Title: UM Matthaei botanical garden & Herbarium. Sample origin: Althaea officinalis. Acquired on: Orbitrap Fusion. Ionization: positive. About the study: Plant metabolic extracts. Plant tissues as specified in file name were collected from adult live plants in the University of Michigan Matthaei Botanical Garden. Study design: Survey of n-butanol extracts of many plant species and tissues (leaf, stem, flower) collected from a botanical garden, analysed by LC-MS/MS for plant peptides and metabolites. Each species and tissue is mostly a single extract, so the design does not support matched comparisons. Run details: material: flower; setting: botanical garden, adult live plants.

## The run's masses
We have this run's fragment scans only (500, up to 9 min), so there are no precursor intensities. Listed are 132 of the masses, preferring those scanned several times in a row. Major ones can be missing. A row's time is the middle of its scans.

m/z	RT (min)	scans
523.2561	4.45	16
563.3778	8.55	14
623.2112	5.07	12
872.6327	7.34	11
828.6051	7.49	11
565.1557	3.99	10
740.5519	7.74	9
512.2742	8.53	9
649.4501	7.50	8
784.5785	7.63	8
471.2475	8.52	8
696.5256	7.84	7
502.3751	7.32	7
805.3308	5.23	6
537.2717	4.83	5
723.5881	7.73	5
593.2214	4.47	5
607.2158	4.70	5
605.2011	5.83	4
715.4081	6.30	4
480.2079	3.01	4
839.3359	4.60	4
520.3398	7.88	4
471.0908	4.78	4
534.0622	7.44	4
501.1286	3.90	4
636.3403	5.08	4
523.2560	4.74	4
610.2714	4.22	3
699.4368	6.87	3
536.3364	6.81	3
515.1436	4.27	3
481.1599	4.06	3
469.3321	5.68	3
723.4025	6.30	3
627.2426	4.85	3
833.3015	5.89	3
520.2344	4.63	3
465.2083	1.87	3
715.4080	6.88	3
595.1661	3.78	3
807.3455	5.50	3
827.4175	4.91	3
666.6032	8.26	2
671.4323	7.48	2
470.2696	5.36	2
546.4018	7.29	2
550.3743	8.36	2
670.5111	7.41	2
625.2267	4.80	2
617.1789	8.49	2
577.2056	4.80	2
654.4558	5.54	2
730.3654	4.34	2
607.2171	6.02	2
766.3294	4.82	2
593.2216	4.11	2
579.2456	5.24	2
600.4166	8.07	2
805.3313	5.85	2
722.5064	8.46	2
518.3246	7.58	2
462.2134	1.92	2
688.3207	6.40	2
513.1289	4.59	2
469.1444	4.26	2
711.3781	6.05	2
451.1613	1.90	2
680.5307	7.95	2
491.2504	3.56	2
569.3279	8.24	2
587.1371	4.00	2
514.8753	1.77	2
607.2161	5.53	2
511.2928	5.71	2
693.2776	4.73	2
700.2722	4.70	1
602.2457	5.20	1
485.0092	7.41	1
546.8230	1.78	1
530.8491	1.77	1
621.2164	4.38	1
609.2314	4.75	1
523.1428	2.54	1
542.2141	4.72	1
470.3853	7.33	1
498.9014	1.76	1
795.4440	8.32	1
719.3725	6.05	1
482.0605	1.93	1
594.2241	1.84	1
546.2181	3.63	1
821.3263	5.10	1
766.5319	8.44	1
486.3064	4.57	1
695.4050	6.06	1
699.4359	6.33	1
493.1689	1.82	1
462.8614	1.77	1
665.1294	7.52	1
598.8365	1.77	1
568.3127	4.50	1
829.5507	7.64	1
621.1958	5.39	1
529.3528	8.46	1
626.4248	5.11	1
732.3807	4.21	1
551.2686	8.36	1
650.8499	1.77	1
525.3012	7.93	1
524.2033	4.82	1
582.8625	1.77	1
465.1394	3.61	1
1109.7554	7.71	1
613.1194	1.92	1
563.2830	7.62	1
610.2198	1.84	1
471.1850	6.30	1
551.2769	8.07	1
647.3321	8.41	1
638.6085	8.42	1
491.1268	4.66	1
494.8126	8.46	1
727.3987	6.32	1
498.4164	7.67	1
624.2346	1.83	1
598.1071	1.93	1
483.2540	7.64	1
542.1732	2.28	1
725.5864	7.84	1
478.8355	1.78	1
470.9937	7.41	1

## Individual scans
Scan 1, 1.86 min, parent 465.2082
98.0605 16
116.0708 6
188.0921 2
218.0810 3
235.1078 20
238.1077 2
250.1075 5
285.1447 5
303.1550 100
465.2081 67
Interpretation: [M+H]+ of C19H32N2O11; a weak lead is COC1=C(NC(CCC(N)=O)COC2OC(CO)C(O)C(O)C2O)CC(O)(CO)CC1=O or something close to it.
Fragment ions:
  465.2081: C19H33N2O11+ precursor
  303.1550: C13H23N2O6+
  285.1447: C13H21N2O5+
  250.1075: C13H16NO4+
  235.1078: C12H15N2O3+
  116.0708: C5H10NO2+
  98.0605: C5H8NO+
Possible structures for C19H32N2O11 [M+H]+ (probability):
  0.38 COC1=C(NC(CCC(N)=O)COC2OC(CO)C(O)C(O)C2O)CC(O)(CO)CC1=O
  0.18 COC1=C(NC(CCC(N)=O)COC2C(CO)OC(O)C(O)C2O)CC(O)(CO)CC1=O
  0.03 COC1=C(NC(CO)CCC(N)=O)CC(CO)(OC2C(CO)OC(O)C(O)C2O)CC1=O
  0.41 other

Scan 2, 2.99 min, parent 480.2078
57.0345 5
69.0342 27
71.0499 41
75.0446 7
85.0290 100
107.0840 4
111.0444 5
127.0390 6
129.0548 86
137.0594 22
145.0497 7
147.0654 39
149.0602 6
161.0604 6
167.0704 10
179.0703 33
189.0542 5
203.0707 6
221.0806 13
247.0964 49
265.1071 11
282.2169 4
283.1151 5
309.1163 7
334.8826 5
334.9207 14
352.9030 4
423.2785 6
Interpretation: Verbasoside, C20H30O12, [M+NH4]+, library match (level 2). SMILES CC1OC(OC2C(O)C(CO)OC(OCCc3ccc(O)c(O)c3)C2O)C(O)C(O)C1O Regioisomers cannot be ruled out by MS2. (Organic oxygen compounds > Organooxygen compounds).
Fragment ions:
  247.0964: C14H15O4+
  221.0806: C12H13O4+
  203.0707: C12H11O3+
  179.0703: C10H11O3+
  167.0704: C9H11O3+
  147.0654: C6H11O4+
  145.0497: C6H9O4+
  137.0594: C8H9O2+
  129.0548: C6H9O3+
  127.0390: C6H7O3+
  111.0444: C6H7O2+
  85.0290: C4H5O2+
  75.0446: C3H7O2+
  71.0499: C4H7O+
  69.0342: C4H5O+

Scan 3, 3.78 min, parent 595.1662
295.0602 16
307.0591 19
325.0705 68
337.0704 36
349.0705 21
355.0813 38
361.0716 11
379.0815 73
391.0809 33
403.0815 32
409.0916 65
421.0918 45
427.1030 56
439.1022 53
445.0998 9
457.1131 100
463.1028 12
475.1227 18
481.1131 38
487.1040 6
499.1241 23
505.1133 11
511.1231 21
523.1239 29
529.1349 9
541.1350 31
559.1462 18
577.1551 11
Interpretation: C27H30O15, seen as [M+H]+. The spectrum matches Vicenin 2, O=c1cc(-c2ccc(O)cc2)oc2c(C3OC(CO)C(O)C(O)C3O)c(O)c(C3OC(CO)C(O)C(O)C3O)c(O)c12 (MSI level 2). Isomers are not excluded. (Phenylpropanoids and polyketides > Flavonoids).
Fragment ions:
  559.1462: C27H27O13+ loss of 2 H2O
  541.1350: C27H25O12+ loss of 3 H2O
  523.1239: C27H23O11+
  511.1231: C26H23O11+
  505.1133: C27H21O10+
  499.1241: C25H23O11+
  481.1131: C25H21O10+
  463.1028: C25H19O9+
  457.1131: C23H21O10+
  445.0998: C18H21O13+
  427.1030: C22H19O9+
  355.0813: C19H15O7+
  337.0704: C19H13O6+
  325.0705: C18H13O6+
  307.0591: C18H11O5+
  295.0602: C17H11O5+

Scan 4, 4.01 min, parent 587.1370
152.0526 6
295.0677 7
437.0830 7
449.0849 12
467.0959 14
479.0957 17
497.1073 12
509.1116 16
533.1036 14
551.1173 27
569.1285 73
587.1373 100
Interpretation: Tentatively Schaftoside, O=c1cc(-c2ccc(O)cc2)oc2c(C3OCC(O)C(O)C3O)c(O)c(C3OC(CO)C(O)C(O)C3O)c(O)c12 (C26H28O14, [M+Na]+). Class: Flavonoids.
Fragment ions:
  587.1373: C26H28NaO14+ precursor
  569.1285: C26H26NaO13+ loss of H2O
  437.0830: C21H18NaO9+
  295.0677: C10H15O10+
Possible structures for C26H28O14 [M+Na]+ (probability):
  0.61 Schaftoside, O=c1cc(-c2ccc(O)cc2)oc2c(C3OCC(O)C(O)C3O)c(O)c(C3OC(CO)C(O)C(O)C3O)c(O)c12
  0.11 Isoschaftoside, O=c1cc(-c2ccc(O)cc2)oc2c(C3OC(CO)C(O)C(O)C3O)c(O)c(C3OCC(O)C(O)C3O)c(O)c12
  0.03 COc1ccc(-c2cc(=O)c3c(O)c(C4OCC(O)C(O)C4O)c(O)c(C4OCC(O)C(O)C4O)c3o2)cc1O
  0.25 other

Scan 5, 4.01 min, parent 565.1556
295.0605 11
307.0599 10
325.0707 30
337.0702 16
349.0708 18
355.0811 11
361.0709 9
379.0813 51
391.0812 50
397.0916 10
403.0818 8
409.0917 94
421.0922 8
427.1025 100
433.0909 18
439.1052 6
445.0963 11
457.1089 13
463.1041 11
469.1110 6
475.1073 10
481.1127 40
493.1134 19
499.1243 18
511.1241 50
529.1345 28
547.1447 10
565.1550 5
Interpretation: Comes out with scan 4, and together they fit one molecule, C26H28O14, as [M+Na]+ there and [M+H]+ here. Going by this scan only: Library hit: Isoschaftoside; C26H28O14; [M+H]+; O=c1cc(-c2ccc(O)cc2)oc2c(C3OC(CO)C(O)C(O)C3O)c(O)c(C3OCC(O)C(O)C3O)c(O)c12. Ambiguous: Schaftoside (O=c1cc(-c2ccc(O)cc2)oc2c(C3OCC(O)C(O)C3O)c(O)c(C3OC(CO)C(O)C(O)C3O)c(O)c12) fits too. (Phenylpropanoids and polyketides / Flavonoids).
Fragment ions:
  565.1550: C26H29O14+ precursor
  529.1345: C26H25O12+ loss of 2 H2O
  511.1241: C26H23O11+ loss of 3 H2O
  499.1243: C25H23O11+
  493.1134: C26H21O10+
  481.1127: C25H21O10+
  475.1073: C19H23O14+ loss of C7H6
  463.1041: C25H19O9+
  445.0963: C18H21O13+
  433.0909: C24H17O8+
  427.1025: C22H19O9+
  421.0922: C23H17O8+
  403.0818: C23H15O7+
  355.0811: C19H15O7+
  337.0702: C19H13O6+
  325.0707: C18H13O6+
  307.0599: C18H11O5+
  295.0605: C17H11O5+

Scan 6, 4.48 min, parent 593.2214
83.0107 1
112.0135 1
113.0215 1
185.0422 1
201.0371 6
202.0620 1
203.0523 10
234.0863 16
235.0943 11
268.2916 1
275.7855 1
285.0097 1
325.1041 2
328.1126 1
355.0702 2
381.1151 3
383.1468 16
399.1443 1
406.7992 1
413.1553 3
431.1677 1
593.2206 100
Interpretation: [M+Na]+ of C27H38O13; a weak lead is Rourinoside, COc1cc(C(OC2OC(CO)C(O)C(O)C2O)C(CO)Oc2c(OC)cc(CCCO)cc2OC)ccc1O or something close to it. Class: Lignan glycosides.
Fragment ions:
  593.2206: C27H38NaO13+ precursor
  431.1677: C21H28NaO8+
  413.1553: C21H26NaO7+
  383.1468: C20H24NaO6+
  381.1151: C16H22NaO9+
  325.1041: C17H18NaO5+
  285.0097: C7H9O12+
  235.0943: C11H16NaO4+
  234.0863: C11H15NaO4+•
  203.0523: C6H12NaO6+
  201.0371: C6H10NaO6+
  185.0422: C6H10NaO5+
  113.0215: C3H6NaO3+
  83.0107: C2H4NaO2+
Possible structures for C27H38O13 [M+Na]+ (probability):
  0.42 Rourinoside, COc1cc(C(OC2OC(CO)C(O)C(O)C2O)C(CO)Oc2c(OC)cc(CCCO)cc2OC)ccc1O
  0.58 other

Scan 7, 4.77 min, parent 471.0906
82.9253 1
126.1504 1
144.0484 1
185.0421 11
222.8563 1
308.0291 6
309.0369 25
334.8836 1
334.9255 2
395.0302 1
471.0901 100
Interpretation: Likely Kaempferol-3-O-glucoside, O=c1c(OC2OC(CO)C(O)C(O)C2O)c(-c2ccc(O)cc2)oc2cc(O)cc(O)c12 or a close isomer (C21H20O11, [M+Na]+). Class: Flavonoids.
Fragment ions:
  471.0901: C21H20NaO11+ precursor
  309.0369: C15H10NaO6+
  308.0291: C15H9NaO6+•
  185.0421: C6H10NaO5+

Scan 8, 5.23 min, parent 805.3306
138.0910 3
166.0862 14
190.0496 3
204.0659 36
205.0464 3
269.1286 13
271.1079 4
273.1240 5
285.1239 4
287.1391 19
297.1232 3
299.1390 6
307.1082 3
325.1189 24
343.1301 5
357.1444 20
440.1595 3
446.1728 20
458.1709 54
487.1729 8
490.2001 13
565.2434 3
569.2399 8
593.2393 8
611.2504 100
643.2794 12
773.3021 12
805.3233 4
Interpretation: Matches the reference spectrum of Ep-PxB-5. Formula C41H48N4O13, ion [M+H]+, structure C=CC1=C(C)C(=Cc2[nH]c(C3c4[nH]c(Cc5[nH]c(C=O)c(C)c5CCOC5OC(CO)C(O)C(O)C5O)c(C)c4C(=O)C3C(=O)OC)c(CCC(=O)O)c2C)NC1=O. Stereochemistry is not determined.
Fragment ions:
  805.3233: C41H49N4O13+ precursor
  773.3021: C40H45N4O12+ loss of CH4O
  487.1729: C24H27N2O9+
  458.1709: C26H24N3O5+
  440.1595: C26H22N3O4+
  357.1444: C19H21N2O5+
  325.1189: C18H17N2O4+
  299.1390: C17H19N2O3+
  297.1232: C17H17N2O3+
  287.1391: C16H19N2O3+
  273.1240: C15H17N2O3+
  271.1079: C15H15N2O3+
  269.1286: C16H17N2O2+
  204.0659: C11H10NO3+
  190.0496: C10H8NO3+
  166.0862: C9H12NO2+
  138.0910: C8H12NO+

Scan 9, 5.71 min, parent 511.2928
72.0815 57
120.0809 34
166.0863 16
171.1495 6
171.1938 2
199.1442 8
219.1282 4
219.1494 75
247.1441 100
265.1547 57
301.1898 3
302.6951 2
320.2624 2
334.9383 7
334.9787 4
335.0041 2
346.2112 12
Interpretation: Likely Bilaid A, CC(C)C(NC(=O)C(N)Cc1ccccc1)C(=O)NC(C(=O)NC(Cc1ccccc1)C(=O)O)C(C)C or a close isomer (C28H38N4O5, [M+H]+).
Fragment ions:
  346.2112: C19H28N3O3+
  265.1547: C14H21N2O3+
  247.1441: C14H19N2O2+
  219.1494: C13H19N2O+
  199.1442: C10H19N2O2+
  171.1495: C9H19N2O+
  166.0863: C9H12NO2+
  120.0809: C8H10N+
  72.0815: C4H10N+

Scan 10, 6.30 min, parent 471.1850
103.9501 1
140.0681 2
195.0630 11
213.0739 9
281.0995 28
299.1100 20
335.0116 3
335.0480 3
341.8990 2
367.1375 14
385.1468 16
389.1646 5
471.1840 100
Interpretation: [M+Na]+ of C20H32O11, probably CC(O)CC(=O)OC(C)CC(=O)OC(C)CC(=O)OC(C)CC(=O)OC(C)CC(=O)O. Class: Carboxylic acids and derivatives.
Fragment ions:
  471.1840: C20H32NaO11+ precursor
  385.1468: C16H26NaO9+ loss of C4H6O2
  299.1100: C12H20NaO7+
  281.0995: C12H18NaO6+
  213.0739: C8H14NaO5+
  195.0630: C8H12NaO4+
Possible structures for C20H32O11 [M+Na]+ (probability):
  0.77 CC(O)CC(=O)OC(C)CC(=O)OC(C)CC(=O)OC(C)CC(=O)OC(C)CC(=O)O
  0.23 other

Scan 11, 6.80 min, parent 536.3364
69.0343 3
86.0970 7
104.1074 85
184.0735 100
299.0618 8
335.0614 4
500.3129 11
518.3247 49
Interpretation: A weak lead: LPC 18:2;O, C26H50NO8P, [M+H]+.
Fragment ions:
  518.3247: C26H49NO7P+ loss of H2O
  500.3129: C26H47NO6P+ loss of 2 H2O
  184.0735: C5H15NO4P+
  104.1074: C5H14NO+
  86.0970: C5H12N+

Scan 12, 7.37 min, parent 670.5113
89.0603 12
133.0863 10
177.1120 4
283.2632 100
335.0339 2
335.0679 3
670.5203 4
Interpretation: [M+NH4]+ of C34H68O11; a weak lead is CCCCCCCCCCCCCCCC(=O)OCCOCCOCCOCCOCCOCCOCCOCCOCCO or something close to it. Class: Fatty Acyls.
Fragment ions:
  283.2632: C18H35O2+
  133.0863: C6H13O3+
  89.0603: C4H9O2+

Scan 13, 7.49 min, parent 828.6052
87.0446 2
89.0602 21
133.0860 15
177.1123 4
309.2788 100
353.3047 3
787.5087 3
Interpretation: [M+NH4]+ of C42H82O14; a weak lead is CCCCCCCCC=CCCCCCCCC(=O)OCCOCCOCCOCCOCCOCCOCCOCCOCCOCCOCCOCCO or something close to it.
Fragment ions:
  309.2788: C20H37O2+
  177.1123: C8H17O4+
  133.0860: C6H13O3+
  89.0602: C4H9O2+

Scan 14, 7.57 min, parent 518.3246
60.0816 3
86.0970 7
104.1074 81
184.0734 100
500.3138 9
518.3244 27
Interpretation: lysophosphatidylcholine; LPC 18:3; C26H48NO7P; [M+H]+. The chain is known only by its carbons and double bonds.
Fragment ions:
  518.3244: C26H49NO7P+ precursor
  500.3138: C26H47NO6P+ loss of H2O
  184.0734: C5H15NO4P+
  104.1074: C5H14NO+
  86.0970: C5H12N+

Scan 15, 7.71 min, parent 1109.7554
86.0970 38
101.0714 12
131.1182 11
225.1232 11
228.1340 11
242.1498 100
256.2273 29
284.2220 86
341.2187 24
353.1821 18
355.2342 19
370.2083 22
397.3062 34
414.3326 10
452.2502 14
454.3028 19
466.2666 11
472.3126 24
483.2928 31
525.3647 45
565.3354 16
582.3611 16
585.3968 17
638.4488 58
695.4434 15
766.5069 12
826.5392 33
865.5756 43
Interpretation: [M+H]+ of C55H100N10O13; a weak lead is Cichofactin A, CCCCCCCC(O)CC(=O)NC(CC(C)C)C(=O)NC(CC(C)C)C(=O)NC(CCC(N)=O)C(=O)NC(CC(C)C)C(=O)NC(CCC(N)=O)C(=O)NC(C(=O)NC(CC(C)C)C(=O)NC(CC(C)C)C(=O)O)C(C)C or something close to it. Class: Carboxylic acids and derivatives.
Fragment ions:
  284.2220: C16H30NO3+
  256.2273: C15H30NO2+
  242.1498: C11H20N3O3+
  228.1340: C10H18N3O3+
  225.1232: C11H17N2O3+
  131.1182: C6H15N2O+
  101.0714: C4H9N2O+
  86.0970: C5H12N+
Possible structures for C55H100N10O13 [M+H]+ (probability):
  0.41 Cichofactin A, CCCCCCCC(O)CC(=O)NC(CC(C)C)C(=O)NC(CC(C)C)C(=O)NC(CCC(N)=O)C(=O)NC(CC(C)C)C(=O)NC(CCC(N)=O)C(=O)NC(C(=O)NC(CC(C)C)C(=O)NC(CC(C)C)C(=O)O)C(C)C
  0.03 CCCCCCCCC(O)C(=O)NC(CC(C)C)C(=O)NC(CC(C)C)C(=O)NC(CCC(N)=O)C(=O)NC(CC(C)C)C(=O)NC(CCC(N)=O)C(=O)NC(C(=O)NC(CC(C)C)C(=O)NC(CC(C)C)C(=O)O)C(C)C (in silico)
  0.56 other

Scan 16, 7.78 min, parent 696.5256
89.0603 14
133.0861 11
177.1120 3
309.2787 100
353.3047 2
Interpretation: [M+NH4]+ of C36H70O11; a weak lead is CCCCCCCCC=CCCCCCCCC(=O)OCCOCCOCCOCCOCCOCCOCCOCCOCCO or something close to it. Class: Fatty Acyls.
Fragment ions:
  309.2787: C20H37O2+
  133.0861: C6H13O3+
  89.0603: C4H9O2+

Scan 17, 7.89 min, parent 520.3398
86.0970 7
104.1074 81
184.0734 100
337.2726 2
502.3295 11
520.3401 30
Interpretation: Fragments are those of a lysophosphatidylcholine. Mass fits LPC 18:2, C26H50NO7P, as [M+H]+.
Fragment ions:
  520.3401: C26H51NO7P+ precursor
  502.3295: C26H49NO6P+ loss of H2O
  184.0734: C5H15NO4P+
  104.1074: C5H14NO+
  86.0970: C5H12N+

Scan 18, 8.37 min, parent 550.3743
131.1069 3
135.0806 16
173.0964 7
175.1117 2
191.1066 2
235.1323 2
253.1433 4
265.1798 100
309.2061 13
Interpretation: Tentatively CCCCOCCOCC(O)COc1ccc(C(C)(C)c2ccc(OCC(O)COCCCC)cc2)cc1 (C31H48O7, [M+NH4]+). Class: Benzene and substituted derivatives.
Fragment ions:
  309.2061: C18H29O4+
  265.1798: C16H25O3+
  253.1433: C14H21O4+
  173.0964: C12H13O+
  135.0806: C9H11O+
Possible structures for C31H48O7 [M+NH4]+ (probability):
  0.65 CCCCOCCOCC(O)COc1ccc(C(C)(C)c2ccc(OCC(O)COCCCC)cc2)cc1
  0.03 CC(C)COCCOCC(O)COc1ccc(C(C)(C)c2ccc(OCC(O)COCC(C)C)cc2)cc1 (in silico)
  0.32 other

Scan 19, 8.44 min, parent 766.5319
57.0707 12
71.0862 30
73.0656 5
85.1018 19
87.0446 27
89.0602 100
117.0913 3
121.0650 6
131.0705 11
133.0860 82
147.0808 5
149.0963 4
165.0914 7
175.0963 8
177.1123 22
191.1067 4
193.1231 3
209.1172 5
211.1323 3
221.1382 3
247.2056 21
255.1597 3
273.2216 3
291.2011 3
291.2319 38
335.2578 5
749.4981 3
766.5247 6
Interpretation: [M+NH4]+ of C39H72O13; a weak lead is CCCCCCCCCc1ccc(OCCOCCOCCOCCOCCOCCOCCOCCOCCOCCOCCOCCO)cc1 or something close to it.
Fragment ions:
  766.5247: C39H76NO13+ precursor
  335.2578: C21H35O3+
  291.2319: C19H31O2+
  247.2056: C17H27O+
  209.1172: C12H17O3+
  177.1123: C8H17O4+
  175.0963: C8H15O4+
  165.0914: C10H13O2+
  149.0963: C10H13O+
  147.0808: C10H11O+
  133.0860: C6H13O3+
  131.0705: C6H11O3+
  121.0650: C8H9O+
  89.0602: C4H9O2+
  87.0446: C4H7O2+
  85.1018: C6H13+
  73.0656: C4H9O+
  71.0862: C5H11+
  57.0707: C4H9+
Possible structures for C39H72O13 [M+NH4]+ (probability):
  0.33 CCCCCCCCCc1ccc(OCCOCCOCCOCCOCCOCCOCCOCCOCCOCCOCCOCCO)cc1
  0.04 CCCCCCC(C)(C)c1ccc(OCCOCCOCCOCCOCCOCCOCCOCCOCCOCCOCCOCCO)cc1
  0.63 other

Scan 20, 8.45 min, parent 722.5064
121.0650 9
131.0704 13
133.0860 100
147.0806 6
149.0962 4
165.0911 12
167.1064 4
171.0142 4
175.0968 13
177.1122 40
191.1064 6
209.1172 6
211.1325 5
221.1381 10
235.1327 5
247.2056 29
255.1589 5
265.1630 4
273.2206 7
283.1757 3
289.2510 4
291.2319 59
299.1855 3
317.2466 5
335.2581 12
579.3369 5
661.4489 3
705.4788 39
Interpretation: [M+NH4]+ of C37H68O12; a weak lead is CCCCCCCCCc1ccc(OCCOCCOCCOCCOCCOCCOCCOCCOCCOCCOCCO)cc1 or something close to it. Class: Phenol ethers.
Fragment ions:
  705.4788: C37H69O12+ loss of NH3
  579.3369: C28H51O12+
  335.2581: C21H35O3+
  317.2466: C21H33O2+
  291.2319: C19H31O2+
  273.2206: C19H29O+
  255.1589: C14H23O4+
  247.2056: C17H27O+
  235.1327: C14H19O3+
  221.1381: C10H21O5+
  211.1325: C12H19O3+
  209.1172: C12H17O3+
  191.1064: C12H15O2+
  177.1122: C8H17O4+
  175.0968: C8H15O4+
  165.0911: C10H13O2+
  147.0806: C10H11O+
  133.0860: C6H13O3+
  131.0704: C6H11O3+
  121.0650: C8H9O+
Possible structures for C37H68O12 [M+NH4]+ (probability):
  0.39 CCCCCCCCCc1ccc(OCCOCCOCCOCCOCCOCCOCCOCCOCCOCCOCCO)cc1
  0.05 CCCCCCC(C)(C)c1ccc(OCCOCCOCCOCCOCCOCCOCCOCCOCCOCCOCCO)cc1
  0.05 CCC(C)CCC(CC)c1ccc(OCCOCCOCCOCCOCCOCCOCCOCCOCCOCCOCCO)cc1
  0.04 CCCCCC(C)(CC)c1ccc(OCCOCCOCCOCCOCCOCCOCCOCCOCCOCCOCCO)cc1
  0.47 other

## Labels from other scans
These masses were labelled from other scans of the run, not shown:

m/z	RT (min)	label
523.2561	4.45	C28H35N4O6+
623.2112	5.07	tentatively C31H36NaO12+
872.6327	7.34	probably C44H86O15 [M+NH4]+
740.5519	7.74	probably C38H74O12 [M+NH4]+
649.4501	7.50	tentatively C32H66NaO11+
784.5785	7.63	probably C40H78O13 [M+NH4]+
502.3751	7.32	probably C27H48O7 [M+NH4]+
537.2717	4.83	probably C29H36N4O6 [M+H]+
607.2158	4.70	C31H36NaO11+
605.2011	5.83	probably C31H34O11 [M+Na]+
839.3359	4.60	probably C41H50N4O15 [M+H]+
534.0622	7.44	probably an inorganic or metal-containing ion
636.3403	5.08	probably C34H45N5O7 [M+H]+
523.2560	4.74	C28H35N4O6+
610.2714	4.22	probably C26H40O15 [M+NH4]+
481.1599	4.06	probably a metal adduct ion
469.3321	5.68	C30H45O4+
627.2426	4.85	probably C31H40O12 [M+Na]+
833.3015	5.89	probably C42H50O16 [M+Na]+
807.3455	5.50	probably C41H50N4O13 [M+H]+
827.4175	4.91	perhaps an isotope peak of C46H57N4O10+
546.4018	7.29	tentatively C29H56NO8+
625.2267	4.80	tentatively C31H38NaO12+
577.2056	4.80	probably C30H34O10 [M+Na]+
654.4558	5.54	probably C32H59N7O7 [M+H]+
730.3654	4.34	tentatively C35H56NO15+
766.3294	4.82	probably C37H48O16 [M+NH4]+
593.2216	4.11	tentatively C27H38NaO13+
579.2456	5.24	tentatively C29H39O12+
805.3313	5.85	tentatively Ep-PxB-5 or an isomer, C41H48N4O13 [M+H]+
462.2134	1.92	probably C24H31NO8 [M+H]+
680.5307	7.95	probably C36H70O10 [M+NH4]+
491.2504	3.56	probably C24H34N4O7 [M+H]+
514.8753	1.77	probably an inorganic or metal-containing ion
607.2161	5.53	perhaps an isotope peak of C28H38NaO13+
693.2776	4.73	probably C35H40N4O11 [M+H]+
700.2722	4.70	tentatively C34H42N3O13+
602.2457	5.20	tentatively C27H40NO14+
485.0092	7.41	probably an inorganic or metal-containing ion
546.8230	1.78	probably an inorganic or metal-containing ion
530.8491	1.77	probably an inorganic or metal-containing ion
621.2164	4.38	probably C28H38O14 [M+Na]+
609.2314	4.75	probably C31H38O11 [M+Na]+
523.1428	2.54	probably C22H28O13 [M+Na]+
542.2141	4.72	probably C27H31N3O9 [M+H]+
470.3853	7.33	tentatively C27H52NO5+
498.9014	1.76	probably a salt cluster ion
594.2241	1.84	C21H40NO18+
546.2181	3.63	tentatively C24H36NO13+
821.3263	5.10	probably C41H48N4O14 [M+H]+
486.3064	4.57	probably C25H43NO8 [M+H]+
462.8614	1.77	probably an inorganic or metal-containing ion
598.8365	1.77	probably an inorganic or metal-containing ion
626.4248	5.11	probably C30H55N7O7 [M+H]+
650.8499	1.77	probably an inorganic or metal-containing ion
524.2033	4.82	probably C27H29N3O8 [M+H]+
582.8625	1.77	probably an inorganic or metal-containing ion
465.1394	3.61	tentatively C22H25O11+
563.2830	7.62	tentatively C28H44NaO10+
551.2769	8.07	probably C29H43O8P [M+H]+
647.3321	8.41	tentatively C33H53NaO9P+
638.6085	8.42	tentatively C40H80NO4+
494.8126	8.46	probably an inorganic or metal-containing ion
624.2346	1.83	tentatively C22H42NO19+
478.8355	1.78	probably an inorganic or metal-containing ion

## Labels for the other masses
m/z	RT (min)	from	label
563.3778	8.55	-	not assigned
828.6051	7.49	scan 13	tentatively CCCCCCCCC=CCCCCCCCC(=O)OCCOCCOCCOCCOCCOCCOCCOCCOCCOCCOCCOCCO or an isomer, C42H82O14 [M+NH4]+, usually a lab contaminant
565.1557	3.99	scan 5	putatively Isoschaftoside or an isomer, C26H28O14 [M+H]+
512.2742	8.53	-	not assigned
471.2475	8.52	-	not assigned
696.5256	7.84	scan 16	tentatively CCCCCCCCC=CCCCCCCCC(=O)OCCOCCOCCOCCOCCOCCOCCOCCOCCO or an isomer, C36H70O11 [M+NH4]+, usually a lab contaminant
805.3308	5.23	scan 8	putatively Ep-PxB-5 or an isomer, C41H48N4O13 [M+H]+
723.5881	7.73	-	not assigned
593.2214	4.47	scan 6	tentatively Rourinoside or an isomer, C27H38O13 [M+Na]+
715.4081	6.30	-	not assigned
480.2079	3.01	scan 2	putatively Verbasoside or an isomer, C20H30O12 [M+NH4]+
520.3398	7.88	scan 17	LPC 18:2, C26H50NO7P [M+H]+
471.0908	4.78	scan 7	likely Kaempferol-3-O-glucoside or an isomer, C21H20O11 [M+Na]+
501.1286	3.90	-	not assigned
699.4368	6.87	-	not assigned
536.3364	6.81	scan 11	tentatively LPC 18:2;O, C26H50NO8P [M+H]+
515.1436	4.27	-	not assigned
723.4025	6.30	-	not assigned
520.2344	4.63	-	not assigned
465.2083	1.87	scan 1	tentatively COC1=C(NC(CCC(N)=O)COC2OC(CO)C(O)C(O)C2O)CC(O)(CO)CC1=O or an isomer, C19H32N2O11 [M+H]+
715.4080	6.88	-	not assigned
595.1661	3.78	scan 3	putatively Vicenin 2, C27H30O15 [M+H]+
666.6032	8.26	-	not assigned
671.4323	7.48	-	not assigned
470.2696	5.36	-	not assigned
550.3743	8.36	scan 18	tentatively CCCCOCCOCC(O)COc1ccc(C(C)(C)c2ccc(OCC(O)COCCCC)cc2)cc1, C31H48O7 [M+NH4]+, usually a lab contaminant
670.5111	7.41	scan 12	tentatively CCCCCCCCCCCCCCCC(=O)OCCOCCOCCOCCOCCOCCOCCOCCOCCO or an isomer, C34H68O11 [M+NH4]+, usually a lab contaminant
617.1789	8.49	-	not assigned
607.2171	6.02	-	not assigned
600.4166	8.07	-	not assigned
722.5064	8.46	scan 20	tentatively CCCCCCCCCc1ccc(OCCOCCOCCOCCOCCOCCOCCOCCOCCOCCOCCO)cc1 or an isomer, C37H68O12 [M+NH4]+, usually a lab contaminant
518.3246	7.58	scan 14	LPC 18:3, C26H48NO7P [M+H]+
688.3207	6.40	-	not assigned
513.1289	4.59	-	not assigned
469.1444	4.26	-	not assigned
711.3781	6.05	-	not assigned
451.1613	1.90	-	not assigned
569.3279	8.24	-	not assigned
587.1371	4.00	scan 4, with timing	tentatively Schaftoside, C26H28O14 [M+Na]+, though it may just be [M+Na]+ of the molecule that gives 565.1557 (putatively Isoschaftoside or an isomer)
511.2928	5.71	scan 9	likely Bilaid A or an isomer, C28H38N4O5 [M+H]+
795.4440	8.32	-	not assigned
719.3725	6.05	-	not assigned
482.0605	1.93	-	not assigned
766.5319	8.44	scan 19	tentatively CCCCCCCCCc1ccc(OCCOCCOCCOCCOCCOCCOCCOCCOCCOCCOCCOCCO)cc1 or an isomer, C39H72O13 [M+NH4]+, usually a lab contaminant
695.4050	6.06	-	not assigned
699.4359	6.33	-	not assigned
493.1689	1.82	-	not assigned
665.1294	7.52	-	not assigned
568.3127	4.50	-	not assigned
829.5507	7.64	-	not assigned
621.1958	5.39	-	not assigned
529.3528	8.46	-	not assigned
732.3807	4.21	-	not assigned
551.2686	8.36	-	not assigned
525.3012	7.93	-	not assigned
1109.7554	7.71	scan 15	tentatively Cichofactin A or an isomer, C55H100N10O13 [M+H]+
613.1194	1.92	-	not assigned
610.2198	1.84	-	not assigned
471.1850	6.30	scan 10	likely CC(O)CC(=O)OC(C)CC(=O)OC(C)CC(=O)OC(C)CC(=O)OC(C)CC(=O)O, C20H32O11 [M+Na]+
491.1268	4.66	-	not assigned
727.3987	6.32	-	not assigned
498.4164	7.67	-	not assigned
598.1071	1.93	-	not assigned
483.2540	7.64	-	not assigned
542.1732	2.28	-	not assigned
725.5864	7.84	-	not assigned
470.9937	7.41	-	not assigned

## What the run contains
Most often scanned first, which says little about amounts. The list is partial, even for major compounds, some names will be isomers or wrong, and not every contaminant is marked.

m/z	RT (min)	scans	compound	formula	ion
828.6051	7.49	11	tentatively CCCCCCCCC=CCCCCCCCC(=O)OCCOCCOCCOCCOCCOCCOCCOCCOCCOCCOCCOCCO or an isomer, usually a lab contaminant	C42H82O14	[M+NH4]+
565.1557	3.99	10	putatively Isoschaftoside or an isomer	C26H28O14	[M+H]+
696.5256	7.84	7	tentatively CCCCCCCCC=CCCCCCCCC(=O)OCCOCCOCCOCCOCCOCCOCCOCCOCCO or an isomer, usually a lab contaminant	C36H70O11	[M+NH4]+
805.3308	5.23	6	putatively Ep-PxB-5 or an isomer	C41H48N4O13	[M+H]+
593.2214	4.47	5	tentatively Rourinoside or an isomer	C27H38O13	[M+Na]+
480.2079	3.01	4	putatively Verbasoside or an isomer	C20H30O12	[M+NH4]+
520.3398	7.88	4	LPC 18:2	C26H50NO7P	[M+H]+
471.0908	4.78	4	likely Kaempferol-3-O-glucoside or an isomer	C21H20O11	[M+Na]+
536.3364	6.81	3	tentatively LPC 18:2;O	C26H50NO8P	[M+H]+
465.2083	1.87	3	tentatively COC1=C(NC(CCC(N)=O)COC2OC(CO)C(O)C(O)C2O)CC(O)(CO)CC1=O or an isomer	C19H32N2O11	[M+H]+
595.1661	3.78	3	putatively Vicenin 2	C27H30O15	[M+H]+
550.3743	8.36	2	tentatively CCCCOCCOCC(O)COc1ccc(C(C)(C)c2ccc(OCC(O)COCCCC)cc2)cc1, usually a lab contaminant	C31H48O7	[M+NH4]+
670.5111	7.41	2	tentatively CCCCCCCCCCCCCCCC(=O)OCCOCCOCCOCCOCCOCCOCCOCCOCCO or an isomer, usually a lab contaminant	C34H68O11	[M+NH4]+
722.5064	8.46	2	tentatively CCCCCCCCCc1ccc(OCCOCCOCCOCCOCCOCCOCCOCCOCCOCCOCCO)cc1 or an isomer, usually a lab contaminant	C37H68O12	[M+NH4]+
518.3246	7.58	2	LPC 18:3	C26H48NO7P	[M+H]+
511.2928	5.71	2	likely Bilaid A or an isomer	C28H38N4O5	[M+H]+
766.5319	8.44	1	tentatively CCCCCCCCCc1ccc(OCCOCCOCCOCCOCCOCCOCCOCCOCCOCCOCCOCCO)cc1 or an isomer, usually a lab contaminant	C39H72O13	[M+NH4]+
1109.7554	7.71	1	tentatively Cichofactin A or an isomer	C55H100N10O13	[M+H]+
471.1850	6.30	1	likely CC(O)CC(=O)OC(C)CC(=O)OC(C)CC(=O)OC(C)CC(=O)OC(C)CC(=O)O	C20H32O11	[M+Na]+